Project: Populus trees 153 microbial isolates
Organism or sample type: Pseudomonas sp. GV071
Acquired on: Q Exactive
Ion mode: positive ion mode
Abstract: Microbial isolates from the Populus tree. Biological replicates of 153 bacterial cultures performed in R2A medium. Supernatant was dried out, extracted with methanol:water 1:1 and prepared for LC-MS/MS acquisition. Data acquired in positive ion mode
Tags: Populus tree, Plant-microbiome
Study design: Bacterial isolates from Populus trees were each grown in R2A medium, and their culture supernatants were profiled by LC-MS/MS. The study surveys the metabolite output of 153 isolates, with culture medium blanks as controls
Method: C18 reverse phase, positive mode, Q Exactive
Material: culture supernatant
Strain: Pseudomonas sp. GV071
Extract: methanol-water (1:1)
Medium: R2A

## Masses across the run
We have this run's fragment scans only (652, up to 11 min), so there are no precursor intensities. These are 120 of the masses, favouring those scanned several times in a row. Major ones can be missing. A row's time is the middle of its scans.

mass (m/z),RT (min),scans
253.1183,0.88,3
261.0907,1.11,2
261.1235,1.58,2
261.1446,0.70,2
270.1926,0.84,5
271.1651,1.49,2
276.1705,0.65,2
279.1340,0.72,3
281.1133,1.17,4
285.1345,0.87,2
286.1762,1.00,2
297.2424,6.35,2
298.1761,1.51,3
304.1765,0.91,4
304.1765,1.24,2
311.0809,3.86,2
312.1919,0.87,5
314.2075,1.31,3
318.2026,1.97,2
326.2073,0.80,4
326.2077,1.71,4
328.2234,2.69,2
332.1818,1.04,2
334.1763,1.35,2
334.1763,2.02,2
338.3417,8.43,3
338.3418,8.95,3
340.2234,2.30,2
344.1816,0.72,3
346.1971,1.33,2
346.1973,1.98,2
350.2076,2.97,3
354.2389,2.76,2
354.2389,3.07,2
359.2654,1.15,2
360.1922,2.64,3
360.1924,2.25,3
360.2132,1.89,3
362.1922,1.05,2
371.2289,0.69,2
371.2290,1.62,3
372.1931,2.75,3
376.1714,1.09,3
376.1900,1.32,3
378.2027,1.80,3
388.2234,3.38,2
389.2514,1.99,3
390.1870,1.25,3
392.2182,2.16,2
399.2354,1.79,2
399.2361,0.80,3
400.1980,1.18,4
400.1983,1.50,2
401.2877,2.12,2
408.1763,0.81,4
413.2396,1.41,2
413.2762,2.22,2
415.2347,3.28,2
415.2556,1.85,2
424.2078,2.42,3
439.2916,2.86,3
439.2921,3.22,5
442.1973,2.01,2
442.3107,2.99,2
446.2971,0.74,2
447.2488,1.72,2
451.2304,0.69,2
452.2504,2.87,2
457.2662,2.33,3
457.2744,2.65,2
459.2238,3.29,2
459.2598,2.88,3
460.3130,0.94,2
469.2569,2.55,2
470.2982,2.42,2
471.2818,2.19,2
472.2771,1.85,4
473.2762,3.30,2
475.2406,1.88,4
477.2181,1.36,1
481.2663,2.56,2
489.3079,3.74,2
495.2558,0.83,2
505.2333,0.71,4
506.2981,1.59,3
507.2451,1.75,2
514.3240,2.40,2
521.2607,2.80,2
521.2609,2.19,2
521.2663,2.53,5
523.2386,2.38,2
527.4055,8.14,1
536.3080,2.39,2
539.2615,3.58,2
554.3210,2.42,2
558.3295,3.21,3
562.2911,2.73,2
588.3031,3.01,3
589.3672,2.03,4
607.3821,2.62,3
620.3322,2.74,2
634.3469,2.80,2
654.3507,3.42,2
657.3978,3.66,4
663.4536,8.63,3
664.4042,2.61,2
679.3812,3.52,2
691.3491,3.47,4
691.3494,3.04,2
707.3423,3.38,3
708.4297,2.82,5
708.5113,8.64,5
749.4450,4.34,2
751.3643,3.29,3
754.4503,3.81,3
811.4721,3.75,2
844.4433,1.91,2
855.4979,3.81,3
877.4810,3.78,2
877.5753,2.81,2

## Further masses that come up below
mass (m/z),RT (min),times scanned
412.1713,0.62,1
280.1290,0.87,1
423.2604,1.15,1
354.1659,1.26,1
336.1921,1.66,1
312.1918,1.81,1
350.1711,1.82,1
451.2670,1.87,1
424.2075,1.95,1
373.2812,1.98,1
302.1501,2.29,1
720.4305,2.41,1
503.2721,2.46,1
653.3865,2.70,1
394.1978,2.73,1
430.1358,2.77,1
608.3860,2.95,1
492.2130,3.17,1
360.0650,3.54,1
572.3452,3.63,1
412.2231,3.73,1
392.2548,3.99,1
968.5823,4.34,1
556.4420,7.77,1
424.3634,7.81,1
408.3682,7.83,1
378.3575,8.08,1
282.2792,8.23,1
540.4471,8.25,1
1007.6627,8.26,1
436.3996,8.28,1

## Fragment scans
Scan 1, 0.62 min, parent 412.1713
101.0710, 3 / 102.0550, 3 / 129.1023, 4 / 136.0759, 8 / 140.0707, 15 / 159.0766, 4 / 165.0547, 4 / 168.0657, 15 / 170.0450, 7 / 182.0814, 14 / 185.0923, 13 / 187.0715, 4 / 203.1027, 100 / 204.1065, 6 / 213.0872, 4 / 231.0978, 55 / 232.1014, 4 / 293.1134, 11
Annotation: Tentatively Thr-Glu-Tyr, CC(O)C(N)C(=O)NC(CCC(=O)O)C(=O)NC(Cc1ccc(O)cc1)C(=O)O or a related isomer (C18H25N3O8, [M+H]+). Estimated probability 0.52.
Structure candidates for C18H25N3O8 [M+H]+, most likely first: 25% Thr-Glu-Tyr, CC(O)C(N)C(=O)NC(CCC(=O)O)C(=O)NC(Cc1ccc(O)cc1)C(=O)O | 75% not listed
Annotated peaks: 293.1134 C14H17N2O5+ | 231.0978 C9H15N2O5+ | 203.1027 C8H15N2O4+ | 185.0923 C8H13N2O3+ | 182.0814 C9H12NO3+ | 170.0450 C7H8NO4+ | 168.0657 C8H10NO3+ | 165.0547 C9H9O3+ | 140.0707 C7H10NO2+ | 136.0759 C8H10NO+

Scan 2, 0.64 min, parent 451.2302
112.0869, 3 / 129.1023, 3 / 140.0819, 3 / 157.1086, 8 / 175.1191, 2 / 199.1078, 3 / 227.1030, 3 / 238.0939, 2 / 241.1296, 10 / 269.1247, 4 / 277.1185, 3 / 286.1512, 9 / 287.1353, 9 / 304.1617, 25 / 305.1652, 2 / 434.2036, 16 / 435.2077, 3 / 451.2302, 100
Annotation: Tentatively Arg-Glu-Phe, NC(N)=NCCCC(N)C(=O)NC(CCC(=O)O)C(=O)NC(Cc1ccccc1)C(=O)O or a related isomer (C20H30N6O6, [M+H]+). Estimated probability 0.52.
Structure candidates for C20H30N6O6 [M+H]+, most likely first: 22% Arg-Glu-Phe, NC(N)=NCCCC(N)C(=O)NC(CCC(=O)O)C(=O)NC(Cc1ccccc1)C(=O)O | 78% not listed
Annotated peaks: 451.2302 precursor | 434.2036 C20H28N5O6+ | 304.1617 C11H22N5O5+ | 287.1353 C11H19N4O5+ | 286.1512 C11H20N5O4+ | 277.1185 C14H17N2O4+ | 269.1247 C11H17N4O4+ | 241.1296 C10H17N4O3+ | 238.0939 C9H12N5O3+ | 227.1030 C10H15N2O4+ | 199.1078 C9H15N2O3+ | 175.1191 C6H15N4O2+ | 157.1086 C6H13N4O+ | 140.0819 C6H10N3O+ | 112.0869 C5H10N3+

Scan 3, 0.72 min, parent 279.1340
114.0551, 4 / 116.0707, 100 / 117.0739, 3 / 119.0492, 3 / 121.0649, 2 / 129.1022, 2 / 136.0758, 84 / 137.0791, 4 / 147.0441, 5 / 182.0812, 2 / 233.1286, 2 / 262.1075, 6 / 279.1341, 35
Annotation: [M+H]+, C14H18N2O4, NC(Cc1ccc(O)cc1)C(=O)N1CCCC1C(=O)O, tyrosyl-proline [level 2].
Annotated peaks: 279.1341 precursor | 262.1075 C14H16NO4+ | 147.0441 C9H7O2+ | 136.0758 C8H10NO+ tyrosine immonium | 121.0649 C8H9O+ | 119.0492 C8H7O+ | 116.0707 C5H10NO2+ from *N1CCCC1C(=O)O | 114.0551 C5H8NO2+ from *N1CCCC1C(=O)O

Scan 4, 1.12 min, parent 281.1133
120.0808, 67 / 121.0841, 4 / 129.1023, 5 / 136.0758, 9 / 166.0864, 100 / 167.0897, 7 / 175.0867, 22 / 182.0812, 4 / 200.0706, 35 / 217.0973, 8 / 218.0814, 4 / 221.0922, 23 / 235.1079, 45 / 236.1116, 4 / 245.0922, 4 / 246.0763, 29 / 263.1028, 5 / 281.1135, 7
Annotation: [M+H]+, C13H16N2O5, NC(CC(=O)O)C(O)=NC(Cc1ccccc1)C(=O)O, Asp-Phe [level 2]. Belongs to Organic acids and derivatives / Carboxylic acids and derivatives.
Annotated peaks: 281.1135 precursor | 263.1028 C13H15N2O4+ | 246.0763 C13H12NO4+ | 245.0922 C13H13N2O3+ | 235.1079 C12H15N2O3+ | 221.0922 C11H13N2O3+ from *C(N)C(O)=NC(Cc1ccccc1)C(=O)O | 218.0814 C12H12NO3+ | 217.0973 C12H13N2O2+ | 200.0706 C12H10NO2+ | 175.0867 C10H11N2O+ | 166.0864 C9H12NO2+

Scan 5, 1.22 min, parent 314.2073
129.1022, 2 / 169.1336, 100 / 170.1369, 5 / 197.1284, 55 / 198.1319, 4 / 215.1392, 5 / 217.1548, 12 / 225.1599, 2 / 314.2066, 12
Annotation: [M+H]+ of C15H27N3O4; probably Pro-Val-Val, CC(C)C(NC(=O)C(NC(=O)C1CCCN1)C(C)C)C(=O)O or a near isomer. Estimated probability 0.79. Class: Polypeptides.
Annotated peaks: 314.2066 precursor | 217.1548 C10H21N2O3+ | 215.1392 C10H19N2O3+ | 197.1284 C10H17N2O2+ | 169.1336 C9H17N2O+

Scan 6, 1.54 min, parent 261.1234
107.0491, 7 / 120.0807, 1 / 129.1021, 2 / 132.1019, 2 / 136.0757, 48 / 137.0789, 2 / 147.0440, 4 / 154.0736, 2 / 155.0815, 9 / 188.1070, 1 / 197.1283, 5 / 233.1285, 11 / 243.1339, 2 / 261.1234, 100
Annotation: Level 3: C14H16N2O3 | [M+H]+ | cyclo(tyrosyl-prolyl) or isomer | O=C1C(Cc2ccc(O)cc2)N=C(O)C2CCCN12.
Annotated peaks: 261.1234 precursor | 233.1285 C13H17N2O2+ | 188.1070 C12H14NO+ | 155.0815 C7H11N2O2+ | 147.0440 C9H7O2+ | 136.0757 C8H10NO+ | 107.0491 C7H7O+

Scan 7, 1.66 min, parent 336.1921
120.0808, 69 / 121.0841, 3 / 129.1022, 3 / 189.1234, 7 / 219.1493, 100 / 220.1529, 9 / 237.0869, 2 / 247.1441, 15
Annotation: Tentatively Phe-Val-Ala, CC(NC(=O)C(NC(=O)C(N)Cc1ccccc1)C(C)C)C(=O)O or a related isomer (C17H25N3O4, [M+H]+). Estimated probability 0.51.
Structure candidates for C17H25N3O4 [M+H]+, most likely first: 35% Phe-Val-Ala, CC(NC(=O)C(NC(=O)C(N)Cc1ccccc1)C(C)C)C(=O)O | 65% not listed
Annotated peaks: 247.1441 C14H19N2O2+ | 219.1493 C13H19N2O+ | 189.1234 C8H17N2O3+

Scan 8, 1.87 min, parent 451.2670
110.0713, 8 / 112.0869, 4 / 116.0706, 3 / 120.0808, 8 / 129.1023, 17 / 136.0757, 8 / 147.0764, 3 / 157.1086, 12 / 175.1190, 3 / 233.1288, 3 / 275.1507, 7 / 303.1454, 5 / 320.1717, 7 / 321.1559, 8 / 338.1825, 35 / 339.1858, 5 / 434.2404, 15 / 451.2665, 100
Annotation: Tentatively Arg-Tyr-Ile, CCC(C)C(NC(=O)C(Cc1ccc(O)cc1)NC(=O)C(N)CCCN=C(N)N)C(=O)O or a related isomer (C21H34N6O5, [M+H]+). Estimated probability 0.52. Class: Polypeptides.
Structure candidates for C21H34N6O5 [M+H]+, most likely first: 5% Arg-Tyr-Ile, CCC(C)C(NC(=O)C(Cc1ccc(O)cc1)NC(=O)C(N)CCCN=C(N)N)C(=O)O | 5% Arg-Tyr-Leu, CC(C)CC(NC(=O)C(Cc1ccc(O)cc1)NC(=O)C(N)CCCN=C(N)N)C(=O)O | 90% not listed
Annotated peaks: 451.2665 precursor | 434.2404 C21H32N5O5+ | 338.1825 C15H24N5O4+ | 321.1559 C15H21N4O4+ | 320.1717 C15H22N5O3+ | 303.1454 C15H19N4O3+ | 275.1507 C14H19N4O2+ | 233.1288 C13H17N2O2+ | 175.1190 C6H15N4O2+ | 157.1086 C6H13N4O+ | 147.0764 C5H11N2O3+ | 136.0757 C8H10NO+ | 116.0706 C5H10NO2+ | 112.0869 C5H10N3+ | 110.0713 C5H8N3+

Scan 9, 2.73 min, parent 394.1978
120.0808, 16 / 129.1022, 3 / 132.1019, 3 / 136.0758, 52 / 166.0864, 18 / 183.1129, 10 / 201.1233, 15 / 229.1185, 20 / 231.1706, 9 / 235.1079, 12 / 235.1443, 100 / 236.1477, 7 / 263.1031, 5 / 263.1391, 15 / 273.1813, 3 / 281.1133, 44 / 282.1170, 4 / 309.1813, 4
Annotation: Tentatively Leu-Asp-Phe, CC(C)CC(N)C(=O)NC(CC(=O)O)C(=O)NC(Cc1ccccc1)C(=O)O or a related isomer (C19H27N3O6, [M+H]+). Estimated probability 0.50.
Annotated peaks: 281.1133 C13H17N2O5+ | 263.1391 C14H19N2O3+ | 263.1031 C13H15N2O4+ | 235.1443 C13H19N2O2+ | 235.1079 C12H15N2O3+ | 231.1706 C11H23N2O3+ | 229.1185 C10H17N2O4+ | 201.1233 C9H17N2O3+ | 183.1129 C9H15N2O2+ | 166.0864 C9H12NO2+ | 136.0758 C8H10NO+

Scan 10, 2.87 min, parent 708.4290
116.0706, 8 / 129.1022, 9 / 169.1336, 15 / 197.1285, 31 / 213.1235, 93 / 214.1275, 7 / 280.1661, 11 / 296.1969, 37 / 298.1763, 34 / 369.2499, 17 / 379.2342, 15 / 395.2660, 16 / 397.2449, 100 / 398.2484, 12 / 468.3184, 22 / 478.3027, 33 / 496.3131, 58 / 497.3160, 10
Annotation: [M+H]+ of C34H57N7O9; probably CC(C)C(NC(=O)C(NC(=O)C1CCCN1C(=O)C(N)C(C)O)C(C)C)C(=O)NC(C(=O)N1CCCC1C(=O)N1CCCC1C(=O)O)C(C)C or a near isomer. Estimated probability 0.80. Class: Polypeptides.
Annotated peaks: 496.3131 C24H42N5O6+ | 395.2660 C20H35N4O4+ | 298.1763 C14H24N3O4+ | 296.1969 C15H26N3O3+ | 280.1661 C14H22N3O3+ | 213.1235 C10H17N2O3+ | 197.1285 C10H17N2O2+ | 169.1336 C9H17N2O+ | 116.0706 C5H10NO2+

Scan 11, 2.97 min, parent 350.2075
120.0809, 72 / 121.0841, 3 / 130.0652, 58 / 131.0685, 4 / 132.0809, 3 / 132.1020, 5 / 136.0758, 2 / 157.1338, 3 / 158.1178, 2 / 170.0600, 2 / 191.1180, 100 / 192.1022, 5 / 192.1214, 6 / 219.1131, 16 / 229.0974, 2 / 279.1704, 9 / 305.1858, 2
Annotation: Tentatively Ala-Phe-Ile, CCC(C)C(NC(=O)C(Cc1ccccc1)NC(=O)C(C)N)C(=O)O or a related isomer (C18H27N3O4, [M+H]+). Estimated probability 0.51.
Annotated peaks: 279.1704 C15H23N2O3+ | 219.1131 C12H15N2O2+ | 192.1022 C11H14NO2+ | 191.1180 C11H15N2O+ | 132.1020 C6H14NO2+ | 130.0652 C9H8N+

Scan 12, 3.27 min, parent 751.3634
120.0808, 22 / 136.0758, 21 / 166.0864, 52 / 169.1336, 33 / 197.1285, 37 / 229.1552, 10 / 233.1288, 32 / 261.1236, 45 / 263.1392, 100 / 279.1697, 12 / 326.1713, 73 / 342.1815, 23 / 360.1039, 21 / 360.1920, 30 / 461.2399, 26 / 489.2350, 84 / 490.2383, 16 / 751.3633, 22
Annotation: Tentatively CC(C)C(NC(=O)C1CCCN1C(=O)C(N)Cc1ccc(O)cc1)C(=O)NC(CCC(=O)O)C(=O)N1CCCC1C(=O)NC(Cc1ccccc1)C(=O)O or a related isomer (C38H50N6O10, [M+H]+). A better scan would help confirm this. Estimated probability 0.65.
Annotated peaks: 751.3633 precursor | 489.2350 C24H33N4O7+ | 360.1920 C19H26N3O4+ | 360.1039 C13H18N3O9+ | 342.1815 C19H24N3O3+ | 326.1713 C15H24N3O5+ | 279.1697 C15H23N2O3+ | 263.1392 C14H19N2O3+ | 261.1236 C14H17N2O3+ | 233.1288 C13H17N2O2+ | 229.1552 C11H21N2O3+ | 197.1285 C10H17N2O2+ | 169.1336 C9H17N2O+ | 166.0864 C9H12NO2+ | 136.0758 C8H10NO+

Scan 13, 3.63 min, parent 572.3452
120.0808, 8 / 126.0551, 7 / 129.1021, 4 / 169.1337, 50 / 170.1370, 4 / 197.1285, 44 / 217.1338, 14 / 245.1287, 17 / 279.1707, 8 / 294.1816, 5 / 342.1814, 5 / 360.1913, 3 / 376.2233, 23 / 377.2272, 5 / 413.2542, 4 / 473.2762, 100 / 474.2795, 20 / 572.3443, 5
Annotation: Tentatively CC(C)CC(NC(=O)C(Cc1ccccc1)NC(=O)C1CCCN1C(=O)C1CCCN1C(=O)C(N)C(C)C)C(=O)O or a related isomer (C30H45N5O6, [M+H]+). Estimated probability 0.56. Class: Polypeptides.
Annotated peaks: 572.3443 precursor | 473.2762 C25H37N4O5+ | 376.2233 C20H30N3O4+ | 342.1814 C19H24N3O3+ | 294.1816 C15H24N3O3+ | 279.1707 C15H23N2O3+ | 245.1287 C14H17N2O2+ | 217.1338 C13H17N2O+ | 197.1285 C10H17N2O2+ | 169.1337 C9H17N2O+ | 126.0551 C6H8NO2+

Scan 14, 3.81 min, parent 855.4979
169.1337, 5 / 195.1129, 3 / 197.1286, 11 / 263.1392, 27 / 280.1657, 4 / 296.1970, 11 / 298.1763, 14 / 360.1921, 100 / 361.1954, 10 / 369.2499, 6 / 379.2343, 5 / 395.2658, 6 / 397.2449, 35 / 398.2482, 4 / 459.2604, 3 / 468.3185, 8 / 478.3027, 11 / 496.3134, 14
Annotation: Tentatively CC(C)C(NC(=O)C(NC(=O)C1CCCN1C(=O)C(N)C(C)O)C(C)C)C(=O)NC(C(=O)N1CCCC1C(=O)N1CCCC1C(=O)NC(Cc1ccccc1)C(=O)O)C(C)C or a related isomer (C43H66N8O10, [M+H]+). Estimated probability 0.63. Class: Polypeptides.
Annotated peaks: 298.1763 C14H24N3O4+ | 296.1970 C15H26N3O3+ | 263.1392 C14H19N2O3+ | 197.1286 C10H17N2O2+ | 169.1337 C9H17N2O+

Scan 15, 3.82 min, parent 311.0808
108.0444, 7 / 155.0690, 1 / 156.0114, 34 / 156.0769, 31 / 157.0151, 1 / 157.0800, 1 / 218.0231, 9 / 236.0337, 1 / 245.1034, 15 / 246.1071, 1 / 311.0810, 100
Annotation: [M+H]+ of Sulfadimethoxine (C12H14N4O4S); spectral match. c1cc(S(=O)(=O)Nc2cc(OC)nc(OC)n2)ccc1N.
Annotated peaks: 311.0810 precursor | 245.1034 C12H13N4O2+ | 218.0231 C6H8N3O4S+ from *S(=O)(=O)Nc1cc(OC)nc(OC)n1 | 156.0769 C6H10N3O2+ from *Nc1cc(OC)nc(OC)n1 | 156.0114 C6H6NO2S+ from *S(=O)(=O)c1ccc(N)cc1 | 108.0444 C6H6NO+

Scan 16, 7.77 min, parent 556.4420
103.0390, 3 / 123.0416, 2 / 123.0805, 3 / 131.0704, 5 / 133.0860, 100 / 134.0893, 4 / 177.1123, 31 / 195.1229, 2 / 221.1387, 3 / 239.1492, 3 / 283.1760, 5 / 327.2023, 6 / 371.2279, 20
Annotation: Tentatively Octaethylene glycol monododecyl ether, CCCCCCCCCCCCOCCOCCOCCOCCOCCOCCOCCOCCO or a related isomer (C28H58O9, [M+NH4]+). Estimated probability 0.68. Class: Organooxygen compounds.
Annotated peaks: 371.2279 C16H35O9+ | 327.2023 C14H31O8+ | 283.1760 C12H27O7+ | 177.1123 C8H17O4+ | 133.0860 C6H13O3+ | 131.0704 C6H11O3+

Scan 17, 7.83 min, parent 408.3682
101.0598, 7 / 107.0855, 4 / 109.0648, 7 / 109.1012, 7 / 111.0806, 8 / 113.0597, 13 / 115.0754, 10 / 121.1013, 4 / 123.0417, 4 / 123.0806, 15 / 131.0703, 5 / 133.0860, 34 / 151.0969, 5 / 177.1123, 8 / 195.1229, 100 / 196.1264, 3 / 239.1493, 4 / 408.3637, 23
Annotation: Tentatively 2-[2-[2-(2-tetradecoxyethoxy)ethoxy]ethoxy]ethanol, CCCCCCCCCCCCCCOCCOCCOCCOCCO or a related isomer (C22H46O5, [M+NH4]+). Estimated probability 0.67.
Annotated peaks: 195.1229 C8H19O5+ | 151.0969 C6H15O4+ | 131.0703 C6H11O3+ | 123.0806 C8H11O+ | 115.0754 C6H11O2+ | 113.0597 C6H9O2+ | 111.0806 C7H11O+ | 109.1012 C8H13+ | 109.0648 C7H9O+ | 101.0598 C5H9O2+

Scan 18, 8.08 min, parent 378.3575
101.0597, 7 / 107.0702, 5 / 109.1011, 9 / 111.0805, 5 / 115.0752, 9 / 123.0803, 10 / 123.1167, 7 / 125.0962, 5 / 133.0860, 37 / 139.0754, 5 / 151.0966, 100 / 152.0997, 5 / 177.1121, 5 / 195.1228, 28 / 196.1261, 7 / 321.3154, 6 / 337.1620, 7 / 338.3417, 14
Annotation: Tentatively 2-[2-(2-pentadecoxyethoxy)ethoxy]ethanol, CCCCCCCCCCCCCCCOCCOCCOCCO or a related isomer (C21H44O4, [M+NH4]+). Estimated probability 0.54.
Annotated peaks: 151.0966 C6H15O4+ | 125.0962 C8H13O+ | 123.1167 C9H15+ | 123.0803 C8H11O+ | 115.0752 C6H11O2+ | 111.0805 C7H11O+ | 109.1011 C8H13+ | 107.0702 C4H11O3+ | 101.0597 C5H9O2+

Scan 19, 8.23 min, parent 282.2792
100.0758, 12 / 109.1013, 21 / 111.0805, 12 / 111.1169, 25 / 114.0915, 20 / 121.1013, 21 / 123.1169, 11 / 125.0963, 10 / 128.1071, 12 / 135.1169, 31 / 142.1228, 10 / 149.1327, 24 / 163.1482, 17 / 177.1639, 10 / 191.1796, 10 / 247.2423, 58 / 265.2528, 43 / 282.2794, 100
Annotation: A weak lead: FA 18:1 amide, C18H35NO, [M+H]+. Estimated probability 0.52.
Annotated peaks: 282.2794 precursor | 265.2528 C18H33O+ | 247.2423 C18H31+ | 149.1327 C11H17+ | 142.1228 C8H16NO+ | 135.1169 C10H15+ | 128.1071 C7H14NO+ | 125.0963 C8H13O+ | 123.1169 C9H15+ | 121.1013 C9H13+ | 114.0915 C6H12NO+ | 111.1169 C8H15+ | 111.0805 C7H11O+ | 109.1013 C8H13+ | 100.0758 C5H10NO+

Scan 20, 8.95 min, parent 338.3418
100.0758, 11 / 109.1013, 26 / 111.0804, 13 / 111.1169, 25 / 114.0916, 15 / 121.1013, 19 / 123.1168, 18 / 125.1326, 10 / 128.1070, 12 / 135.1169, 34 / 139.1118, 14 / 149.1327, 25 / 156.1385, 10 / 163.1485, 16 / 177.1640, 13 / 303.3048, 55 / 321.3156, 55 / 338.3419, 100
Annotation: FA 22:1 amide, C22H43NO, [M+H]+ (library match).
Annotated peaks: 338.3419 precursor | 321.3156 C22H41O+ | 303.3048 C22H39+ | 177.1640 C13H21+ | 163.1485 C12H19+ | 156.1385 C9H18NO+ | 149.1327 C11H17+ | 139.1118 C9H15O+ | 135.1169 C10H15+ | 128.1070 C7H14NO+ | 125.1326 C9H17+ | 123.1168 C9H15+ | 121.1013 C9H13+ | 114.0916 C6H12NO+ | 111.1169 C8H15+ | 109.1013 C8H13+

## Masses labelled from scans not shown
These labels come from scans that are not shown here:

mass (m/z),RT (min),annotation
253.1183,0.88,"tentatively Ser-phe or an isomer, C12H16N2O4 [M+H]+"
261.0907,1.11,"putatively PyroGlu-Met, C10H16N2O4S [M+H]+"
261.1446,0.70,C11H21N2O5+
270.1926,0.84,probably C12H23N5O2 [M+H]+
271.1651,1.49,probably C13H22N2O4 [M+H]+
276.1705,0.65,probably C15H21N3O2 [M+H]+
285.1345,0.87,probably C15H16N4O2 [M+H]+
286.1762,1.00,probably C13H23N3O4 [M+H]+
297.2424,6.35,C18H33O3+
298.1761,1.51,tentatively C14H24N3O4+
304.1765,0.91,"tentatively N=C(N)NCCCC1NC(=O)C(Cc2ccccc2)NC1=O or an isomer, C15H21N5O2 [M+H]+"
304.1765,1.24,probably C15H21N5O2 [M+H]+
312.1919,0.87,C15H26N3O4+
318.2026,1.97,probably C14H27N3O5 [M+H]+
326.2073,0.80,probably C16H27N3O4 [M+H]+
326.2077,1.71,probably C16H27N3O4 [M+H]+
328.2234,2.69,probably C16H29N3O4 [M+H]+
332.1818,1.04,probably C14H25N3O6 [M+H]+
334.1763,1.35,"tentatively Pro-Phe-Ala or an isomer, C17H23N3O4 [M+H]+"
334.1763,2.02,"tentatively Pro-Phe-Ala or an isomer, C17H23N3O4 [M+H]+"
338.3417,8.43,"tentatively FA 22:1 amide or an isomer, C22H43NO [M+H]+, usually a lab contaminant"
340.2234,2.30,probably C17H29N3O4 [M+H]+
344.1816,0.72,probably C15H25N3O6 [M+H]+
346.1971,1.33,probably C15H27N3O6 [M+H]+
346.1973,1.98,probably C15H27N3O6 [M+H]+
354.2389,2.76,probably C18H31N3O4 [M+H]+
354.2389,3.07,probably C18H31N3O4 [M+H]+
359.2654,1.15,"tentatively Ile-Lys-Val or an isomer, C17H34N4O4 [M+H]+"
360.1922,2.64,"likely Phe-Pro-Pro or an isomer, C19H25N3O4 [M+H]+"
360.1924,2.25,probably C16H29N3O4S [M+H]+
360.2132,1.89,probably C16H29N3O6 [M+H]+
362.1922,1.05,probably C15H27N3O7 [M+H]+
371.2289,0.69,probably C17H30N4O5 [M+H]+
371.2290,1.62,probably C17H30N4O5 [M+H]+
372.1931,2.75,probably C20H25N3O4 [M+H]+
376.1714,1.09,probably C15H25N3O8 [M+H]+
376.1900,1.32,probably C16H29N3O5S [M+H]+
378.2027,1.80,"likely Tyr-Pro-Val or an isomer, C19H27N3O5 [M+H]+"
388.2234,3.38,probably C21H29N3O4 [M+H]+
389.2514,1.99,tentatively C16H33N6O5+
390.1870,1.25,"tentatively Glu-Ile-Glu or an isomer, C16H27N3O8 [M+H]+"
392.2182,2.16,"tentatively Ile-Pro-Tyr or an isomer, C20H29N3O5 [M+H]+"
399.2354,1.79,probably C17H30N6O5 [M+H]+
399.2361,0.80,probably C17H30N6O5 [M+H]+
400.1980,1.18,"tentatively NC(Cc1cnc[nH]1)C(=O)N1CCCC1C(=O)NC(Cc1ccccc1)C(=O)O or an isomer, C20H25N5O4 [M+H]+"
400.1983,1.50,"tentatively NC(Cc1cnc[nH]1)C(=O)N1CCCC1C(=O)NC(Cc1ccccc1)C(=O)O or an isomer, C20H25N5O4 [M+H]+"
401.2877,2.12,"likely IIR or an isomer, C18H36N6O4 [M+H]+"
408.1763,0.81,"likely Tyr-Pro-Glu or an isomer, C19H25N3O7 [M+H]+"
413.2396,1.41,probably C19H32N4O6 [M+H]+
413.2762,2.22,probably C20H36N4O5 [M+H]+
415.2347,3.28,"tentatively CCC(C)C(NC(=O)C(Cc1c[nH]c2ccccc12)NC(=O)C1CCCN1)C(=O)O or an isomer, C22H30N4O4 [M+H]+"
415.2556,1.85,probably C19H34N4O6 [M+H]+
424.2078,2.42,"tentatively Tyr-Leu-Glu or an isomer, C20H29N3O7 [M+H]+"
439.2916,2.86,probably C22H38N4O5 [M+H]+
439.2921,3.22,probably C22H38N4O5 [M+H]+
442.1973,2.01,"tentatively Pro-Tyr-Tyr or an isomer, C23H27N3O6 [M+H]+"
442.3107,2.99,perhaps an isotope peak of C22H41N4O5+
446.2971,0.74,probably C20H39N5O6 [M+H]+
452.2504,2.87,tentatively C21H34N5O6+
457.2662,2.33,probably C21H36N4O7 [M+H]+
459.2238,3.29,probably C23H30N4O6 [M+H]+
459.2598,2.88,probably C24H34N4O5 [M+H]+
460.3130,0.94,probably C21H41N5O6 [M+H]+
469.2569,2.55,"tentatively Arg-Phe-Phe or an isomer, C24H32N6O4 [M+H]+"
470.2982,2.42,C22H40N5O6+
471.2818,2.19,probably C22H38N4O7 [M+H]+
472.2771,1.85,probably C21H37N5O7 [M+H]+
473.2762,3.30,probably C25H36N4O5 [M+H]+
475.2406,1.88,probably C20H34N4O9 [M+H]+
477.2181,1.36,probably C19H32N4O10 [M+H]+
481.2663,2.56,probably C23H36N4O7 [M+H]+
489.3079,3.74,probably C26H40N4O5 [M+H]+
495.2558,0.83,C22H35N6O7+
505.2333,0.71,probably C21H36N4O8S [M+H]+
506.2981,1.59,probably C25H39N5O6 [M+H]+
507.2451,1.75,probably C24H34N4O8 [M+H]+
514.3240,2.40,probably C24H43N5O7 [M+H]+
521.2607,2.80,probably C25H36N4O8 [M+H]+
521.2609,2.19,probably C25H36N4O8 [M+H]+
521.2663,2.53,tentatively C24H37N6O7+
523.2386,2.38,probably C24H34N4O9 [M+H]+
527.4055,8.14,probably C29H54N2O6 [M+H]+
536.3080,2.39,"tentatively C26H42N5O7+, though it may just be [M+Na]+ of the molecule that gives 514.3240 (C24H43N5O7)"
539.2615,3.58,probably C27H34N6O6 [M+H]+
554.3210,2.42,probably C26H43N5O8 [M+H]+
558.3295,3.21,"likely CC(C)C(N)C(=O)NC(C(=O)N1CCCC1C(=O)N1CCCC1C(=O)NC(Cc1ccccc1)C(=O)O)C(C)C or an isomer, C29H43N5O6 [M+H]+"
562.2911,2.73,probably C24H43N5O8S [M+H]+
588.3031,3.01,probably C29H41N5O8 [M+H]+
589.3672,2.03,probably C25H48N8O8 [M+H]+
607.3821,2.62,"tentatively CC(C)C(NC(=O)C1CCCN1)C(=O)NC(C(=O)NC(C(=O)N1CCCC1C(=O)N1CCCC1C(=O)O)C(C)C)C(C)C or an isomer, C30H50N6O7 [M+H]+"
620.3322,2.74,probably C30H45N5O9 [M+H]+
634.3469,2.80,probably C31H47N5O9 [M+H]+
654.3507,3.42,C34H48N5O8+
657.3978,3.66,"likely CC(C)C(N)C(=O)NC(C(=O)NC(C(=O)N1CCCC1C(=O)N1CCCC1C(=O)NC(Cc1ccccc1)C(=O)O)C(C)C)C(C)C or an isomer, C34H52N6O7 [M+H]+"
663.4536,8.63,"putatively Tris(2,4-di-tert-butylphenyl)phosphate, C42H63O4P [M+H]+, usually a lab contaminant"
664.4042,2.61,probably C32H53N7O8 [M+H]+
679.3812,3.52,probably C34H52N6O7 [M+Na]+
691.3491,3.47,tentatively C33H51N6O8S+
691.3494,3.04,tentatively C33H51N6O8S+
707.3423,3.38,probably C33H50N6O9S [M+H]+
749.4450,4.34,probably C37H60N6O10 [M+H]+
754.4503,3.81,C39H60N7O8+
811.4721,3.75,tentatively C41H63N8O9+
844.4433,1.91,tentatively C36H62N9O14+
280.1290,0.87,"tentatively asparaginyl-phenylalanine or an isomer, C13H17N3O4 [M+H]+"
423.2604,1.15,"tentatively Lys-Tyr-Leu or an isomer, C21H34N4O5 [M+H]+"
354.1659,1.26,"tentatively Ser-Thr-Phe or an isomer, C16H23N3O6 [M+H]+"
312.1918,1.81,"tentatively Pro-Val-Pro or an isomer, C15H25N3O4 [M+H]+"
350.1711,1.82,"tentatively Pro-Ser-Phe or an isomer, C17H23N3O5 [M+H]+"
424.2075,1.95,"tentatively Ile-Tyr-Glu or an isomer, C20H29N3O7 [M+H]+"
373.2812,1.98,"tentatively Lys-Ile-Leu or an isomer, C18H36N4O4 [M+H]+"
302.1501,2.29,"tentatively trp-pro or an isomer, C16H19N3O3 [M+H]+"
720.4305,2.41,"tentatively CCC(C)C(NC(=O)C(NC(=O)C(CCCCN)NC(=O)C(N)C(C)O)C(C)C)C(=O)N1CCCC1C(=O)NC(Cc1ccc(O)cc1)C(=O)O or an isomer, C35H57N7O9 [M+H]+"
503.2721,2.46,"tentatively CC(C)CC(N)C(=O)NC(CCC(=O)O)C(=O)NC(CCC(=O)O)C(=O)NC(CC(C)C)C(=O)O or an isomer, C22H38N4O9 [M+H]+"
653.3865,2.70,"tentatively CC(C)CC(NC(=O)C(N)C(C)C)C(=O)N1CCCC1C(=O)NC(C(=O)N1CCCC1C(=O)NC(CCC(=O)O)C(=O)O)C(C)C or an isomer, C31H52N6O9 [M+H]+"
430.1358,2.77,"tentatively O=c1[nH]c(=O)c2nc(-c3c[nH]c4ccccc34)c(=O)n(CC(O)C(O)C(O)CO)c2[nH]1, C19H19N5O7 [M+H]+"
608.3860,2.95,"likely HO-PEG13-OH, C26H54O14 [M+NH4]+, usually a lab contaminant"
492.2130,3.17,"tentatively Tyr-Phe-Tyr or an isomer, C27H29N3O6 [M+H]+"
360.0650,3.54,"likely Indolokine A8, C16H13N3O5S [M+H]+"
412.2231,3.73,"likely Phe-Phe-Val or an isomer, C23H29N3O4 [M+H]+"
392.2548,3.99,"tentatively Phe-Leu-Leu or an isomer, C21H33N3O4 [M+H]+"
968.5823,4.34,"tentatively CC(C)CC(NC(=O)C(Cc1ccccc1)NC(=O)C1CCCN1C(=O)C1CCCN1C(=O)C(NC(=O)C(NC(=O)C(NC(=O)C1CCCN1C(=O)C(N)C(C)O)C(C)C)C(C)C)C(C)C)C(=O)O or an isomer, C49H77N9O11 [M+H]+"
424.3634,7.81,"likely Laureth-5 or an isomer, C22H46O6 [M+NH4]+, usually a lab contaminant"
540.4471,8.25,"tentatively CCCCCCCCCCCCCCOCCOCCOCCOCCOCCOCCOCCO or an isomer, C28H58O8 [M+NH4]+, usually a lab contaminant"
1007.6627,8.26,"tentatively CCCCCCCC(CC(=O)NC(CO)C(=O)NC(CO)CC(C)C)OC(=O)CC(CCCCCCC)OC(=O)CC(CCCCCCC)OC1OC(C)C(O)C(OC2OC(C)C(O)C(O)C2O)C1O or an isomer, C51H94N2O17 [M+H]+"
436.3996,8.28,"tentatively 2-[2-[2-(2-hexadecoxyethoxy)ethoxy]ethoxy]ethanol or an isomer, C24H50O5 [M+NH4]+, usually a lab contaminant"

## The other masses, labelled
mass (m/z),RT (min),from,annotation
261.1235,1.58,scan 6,"tentatively cyclo(tyrosyl-prolyl) or an isomer, C14H16N2O3 [M+H]+"
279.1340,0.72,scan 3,"putatively tyrosyl-proline, C14H18N2O4 [M+H]+"
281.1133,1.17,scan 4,"putatively Asp-Phe, C13H16N2O5 [M+H]+"
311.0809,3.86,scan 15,"putatively Sulfadimethoxine, C12H14N4O4S [M+H]+, often an added standard"
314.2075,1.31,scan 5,"likely Pro-Val-Val or an isomer, C15H27N3O4 [M+H]+"
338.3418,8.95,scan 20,"putatively FA 22:1 amide, C22H43NO [M+H]+, usually a lab contaminant"
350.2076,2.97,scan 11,"tentatively Ala-Phe-Ile or an isomer, C18H27N3O4 [M+H]+"
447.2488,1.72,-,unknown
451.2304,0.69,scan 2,"tentatively Arg-Glu-Phe or an isomer, C20H30N6O6 [M+H]+"
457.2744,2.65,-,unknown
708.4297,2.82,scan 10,"likely CC(C)C(NC(=O)C(NC(=O)C1CCCN1C(=O)C(N)C(C)O)C(C)C)C(=O)NC(C(=O)N1CCCC1C(=O)N1CCCC1C(=O)O)C(C)C or an isomer, C34H57N7O9 [M+H]+"
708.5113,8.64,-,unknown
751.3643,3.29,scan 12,"tentatively CC(C)C(NC(=O)C1CCCN1C(=O)C(N)Cc1ccc(O)cc1)C(=O)NC(CCC(=O)O)C(=O)N1CCCC1C(=O)NC(Cc1ccccc1)C(=O)O or an isomer, C38H50N6O10 [M+H]+"
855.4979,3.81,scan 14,"tentatively CC(C)C(NC(=O)C(NC(=O)C1CCCN1C(=O)C(N)C(C)O)C(C)C)C(=O)NC(C(=O)N1CCCC1C(=O)N1CCCC1C(=O)NC(Cc1ccccc1)C(=O)O)C(C)C or an isomer, C43H66N8O10 [M+H]+"
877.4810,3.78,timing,probably [M+Na]+ of the molecule that gives 855.4979 (C43H66N8O10)
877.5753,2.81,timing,probably [2M+H]+ of the molecule that gives 439.2916 (C22H38N4O5)
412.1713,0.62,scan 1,"tentatively Thr-Glu-Tyr or an isomer, C18H25N3O8 [M+H]+"
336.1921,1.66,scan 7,"tentatively Phe-Val-Ala or an isomer, C17H25N3O4 [M+H]+"
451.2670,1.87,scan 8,"tentatively Arg-Tyr-Ile or an isomer, C21H34N6O5 [M+H]+"
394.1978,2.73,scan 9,"tentatively Leu-Asp-Phe or an isomer, C19H27N3O6 [M+H]+"
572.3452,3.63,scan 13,"tentatively CC(C)CC(NC(=O)C(Cc1ccccc1)NC(=O)C1CCCN1C(=O)C1CCCN1C(=O)C(N)C(C)C)C(=O)O or an isomer, C30H45N5O6 [M+H]+"
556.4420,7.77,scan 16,"tentatively Octaethylene glycol monododecyl ether or an isomer, C28H58O9 [M+NH4]+, usually a lab contaminant"
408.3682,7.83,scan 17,"tentatively 2-[2-[2-(2-tetradecoxyethoxy)ethoxy]ethoxy]ethanol or an isomer, C22H46O5 [M+NH4]+, usually a lab contaminant"
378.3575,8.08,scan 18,"tentatively 2-[2-(2-pentadecoxyethoxy)ethoxy]ethanol or an isomer, C21H44O4 [M+NH4]+, usually a lab contaminant"
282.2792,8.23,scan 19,"tentatively FA 18:1 amide, C18H35NO [M+H]+, usually a lab contaminant"

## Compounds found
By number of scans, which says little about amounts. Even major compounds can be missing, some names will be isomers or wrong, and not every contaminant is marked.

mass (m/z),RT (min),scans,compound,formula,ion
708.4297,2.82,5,likely CC(C)C(NC(=O)C(NC(=O)C1CCCN1C(=O)C(N)C(C)O)C(C)C)C(=O)NC(C(=O)N1CCCC1C(=O)N1CCCC1C(=O)O)C(C)C or an isomer,C34H57N7O9,[M+H]+
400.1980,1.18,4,tentatively NC(Cc1cnc[nH]1)C(=O)N1CCCC1C(=O)NC(Cc1ccccc1)C(=O)O or an isomer,C20H25N5O4,[M+H]+
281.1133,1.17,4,putatively Asp-Phe,C13H16N2O5,[M+H]+
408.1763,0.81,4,likely Tyr-Pro-Glu or an isomer,C19H25N3O7,[M+H]+
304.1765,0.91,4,tentatively N=C(N)NCCCC1NC(=O)C(Cc2ccccc2)NC1=O or an isomer,C15H21N5O2,[M+H]+
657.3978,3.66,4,likely CC(C)C(N)C(=O)NC(C(=O)NC(C(=O)N1CCCC1C(=O)N1CCCC1C(=O)NC(Cc1ccccc1)C(=O)O)C(C)C)C(C)C or an isomer,C34H52N6O7,[M+H]+
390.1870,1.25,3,tentatively Glu-Ile-Glu or an isomer,C16H27N3O8,[M+H]+
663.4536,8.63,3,"putatively Tris(2,4-di-tert-butylphenyl)phosphate, usually a lab contaminant",C42H63O4P,[M+H]+
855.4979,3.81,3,tentatively CC(C)C(NC(=O)C(NC(=O)C1CCCN1C(=O)C(N)C(C)O)C(C)C)C(=O)NC(C(=O)N1CCCC1C(=O)N1CCCC1C(=O)NC(Cc1ccccc1)C(=O)O)C(C)C or an isomer,C43H66N8O10,[M+H]+
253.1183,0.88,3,tentatively Ser-phe or an isomer,C12H16N2O4,[M+H]+
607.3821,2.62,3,tentatively CC(C)C(NC(=O)C1CCCN1)C(=O)NC(C(=O)NC(C(=O)N1CCCC1C(=O)N1CCCC1C(=O)O)C(C)C)C(C)C or an isomer,C30H50N6O7,[M+H]+
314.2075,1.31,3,likely Pro-Val-Val or an isomer,C15H27N3O4,[M+H]+
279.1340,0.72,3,putatively tyrosyl-proline,C14H18N2O4,[M+H]+
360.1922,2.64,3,likely Phe-Pro-Pro or an isomer,C19H25N3O4,[M+H]+
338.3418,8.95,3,"putatively FA 22:1 amide, usually a lab contaminant",C22H43NO,[M+H]+
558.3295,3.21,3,likely CC(C)C(N)C(=O)NC(C(=O)N1CCCC1C(=O)N1CCCC1C(=O)NC(Cc1ccccc1)C(=O)O)C(C)C or an isomer,C29H43N5O6,[M+H]+
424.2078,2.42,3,tentatively Tyr-Leu-Glu or an isomer,C20H29N3O7,[M+H]+
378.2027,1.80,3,likely Tyr-Pro-Val or an isomer,C19H27N3O5,[M+H]+
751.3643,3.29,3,tentatively CC(C)C(NC(=O)C1CCCN1C(=O)C(N)Cc1ccc(O)cc1)C(=O)NC(CCC(=O)O)C(=O)N1CCCC1C(=O)NC(Cc1ccccc1)C(=O)O or an isomer,C38H50N6O10,[M+H]+
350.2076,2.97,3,tentatively Ala-Phe-Ile or an isomer,C18H27N3O4,[M+H]+
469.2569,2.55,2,tentatively Arg-Phe-Phe or an isomer,C24H32N6O4,[M+H]+
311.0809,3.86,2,"putatively Sulfadimethoxine, often an added standard",C12H14N4O4S,[M+H]+
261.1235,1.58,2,tentatively cyclo(tyrosyl-prolyl) or an isomer,C14H16N2O3,[M+H]+
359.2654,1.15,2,tentatively Ile-Lys-Val or an isomer,C17H34N4O4,[M+H]+
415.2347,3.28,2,tentatively CCC(C)C(NC(=O)C(Cc1c[nH]c2ccccc12)NC(=O)C1CCCN1)C(=O)O or an isomer,C22H30N4O4,[M+H]+
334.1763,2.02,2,tentatively Pro-Phe-Ala or an isomer,C17H23N3O4,[M+H]+
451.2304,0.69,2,tentatively Arg-Glu-Phe or an isomer,C20H30N6O6,[M+H]+
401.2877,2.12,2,likely IIR or an isomer,C18H36N6O4,[M+H]+
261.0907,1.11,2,putatively PyroGlu-Met,C10H16N2O4S,[M+H]+
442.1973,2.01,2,tentatively Pro-Tyr-Tyr or an isomer,C23H27N3O6,[M+H]+
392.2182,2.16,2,tentatively Ile-Pro-Tyr or an isomer,C20H29N3O5,[M+H]+
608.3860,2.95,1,"likely HO-PEG13-OH, usually a lab contaminant",C26H54O14,[M+NH4]+
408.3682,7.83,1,"tentatively 2-[2-[2-(2-tetradecoxyethoxy)ethoxy]ethoxy]ethanol or an isomer, usually a lab contaminant",C22H46O5,[M+NH4]+
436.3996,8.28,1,"tentatively 2-[2-[2-(2-hexadecoxyethoxy)ethoxy]ethoxy]ethanol or an isomer, usually a lab contaminant",C24H50O5,[M+NH4]+
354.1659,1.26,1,tentatively Ser-Thr-Phe or an isomer,C16H23N3O6,[M+H]+
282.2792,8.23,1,"tentatively FA 18:1 amide, usually a lab contaminant",C18H35NO,[M+H]+
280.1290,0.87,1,tentatively asparaginyl-phenylalanine or an isomer,C13H17N3O4,[M+H]+
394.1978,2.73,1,tentatively Leu-Asp-Phe or an isomer,C19H27N3O6,[M+H]+
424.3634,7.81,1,"likely Laureth-5 or an isomer, usually a lab contaminant",C22H46O6,[M+NH4]+
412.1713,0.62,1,tentatively Thr-Glu-Tyr or an isomer,C18H25N3O8,[M+H]+
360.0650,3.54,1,likely Indolokine A8,C16H13N3O5S,[M+H]+
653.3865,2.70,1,tentatively CC(C)CC(NC(=O)C(N)C(C)C)C(=O)N1CCCC1C(=O)NC(C(=O)N1CCCC1C(=O)NC(CCC(=O)O)C(=O)O)C(C)C or an isomer,C31H52N6O9,[M+H]+
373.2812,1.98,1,tentatively Lys-Ile-Leu or an isomer,C18H36N4O4,[M+H]+
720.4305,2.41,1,tentatively CCC(C)C(NC(=O)C(NC(=O)C(CCCCN)NC(=O)C(N)C(C)O)C(C)C)C(=O)N1CCCC1C(=O)NC(Cc1ccc(O)cc1)C(=O)O or an isomer,C35H57N7O9,[M+H]+
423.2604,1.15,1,tentatively Lys-Tyr-Leu or an isomer,C21H34N4O5,[M+H]+
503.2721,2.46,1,tentatively CC(C)CC(N)C(=O)NC(CCC(=O)O)C(=O)NC(CCC(=O)O)C(=O)NC(CC(C)C)C(=O)O or an isomer,C22H38N4O9,[M+H]+
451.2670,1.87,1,tentatively Arg-Tyr-Ile or an isomer,C21H34N6O5,[M+H]+
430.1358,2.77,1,tentatively O=c1[nH]c(=O)c2nc(-c3c[nH]c4ccccc34)c(=O)n(CC(O)C(O)C(O)CO)c2[nH]1,C19H19N5O7,[M+H]+
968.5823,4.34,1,tentatively CC(C)CC(NC(=O)C(Cc1ccccc1)NC(=O)C1CCCN1C(=O)C1CCCN1C(=O)C(NC(=O)C(NC(=O)C(NC(=O)C1CCCN1C(=O)C(N)C(C)O)C(C)C)C(C)C)C(C)C)C(=O)O or an isomer,C49H77N9O11,[M+H]+
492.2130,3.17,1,tentatively Tyr-Phe-Tyr or an isomer,C27H29N3O6,[M+H]+
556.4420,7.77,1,"tentatively Octaethylene glycol monododecyl ether or an isomer, usually a lab contaminant",C28H58O9,[M+NH4]+
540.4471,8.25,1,"tentatively CCCCCCCCCCCCCCOCCOCCOCCOCCOCCOCCOCCO or an isomer, usually a lab contaminant",C28H58O8,[M+NH4]+
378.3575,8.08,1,"tentatively 2-[2-(2-pentadecoxyethoxy)ethoxy]ethanol or an isomer, usually a lab contaminant",C21H44O4,[M+NH4]+
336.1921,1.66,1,tentatively Phe-Val-Ala or an isomer,C17H25N3O4,[M+H]+
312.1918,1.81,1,tentatively Pro-Val-Pro or an isomer,C15H25N3O4,[M+H]+
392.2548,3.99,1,tentatively Phe-Leu-Leu or an isomer,C21H33N3O4,[M+H]+
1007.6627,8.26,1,tentatively CCCCCCCC(CC(=O)NC(CO)C(=O)NC(CO)CC(C)C)OC(=O)CC(CCCCCCC)OC(=O)CC(CCCCCCC)OC1OC(C)C(O)C(OC2OC(C)C(O)C(O)C2O)C1O or an isomer,C51H94N2O17,[M+H]+
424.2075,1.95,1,tentatively Ile-Tyr-Glu or an isomer,C20H29N3O7,[M+H]+
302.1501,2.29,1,tentatively trp-pro or an isomer,C16H19N3O3,[M+H]+
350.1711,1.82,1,tentatively Pro-Ser-Phe or an isomer,C17H23N3O5,[M+H]+
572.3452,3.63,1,tentatively CC(C)CC(NC(=O)C(Cc1ccccc1)NC(=O)C1CCCN1C(=O)C1CCCN1C(=O)C(N)C(C)C)C(=O)O or an isomer,C30H45N5O6,[M+H]+
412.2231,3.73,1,likely Phe-Phe-Val or an isomer,C23H29N3O4,[M+H]+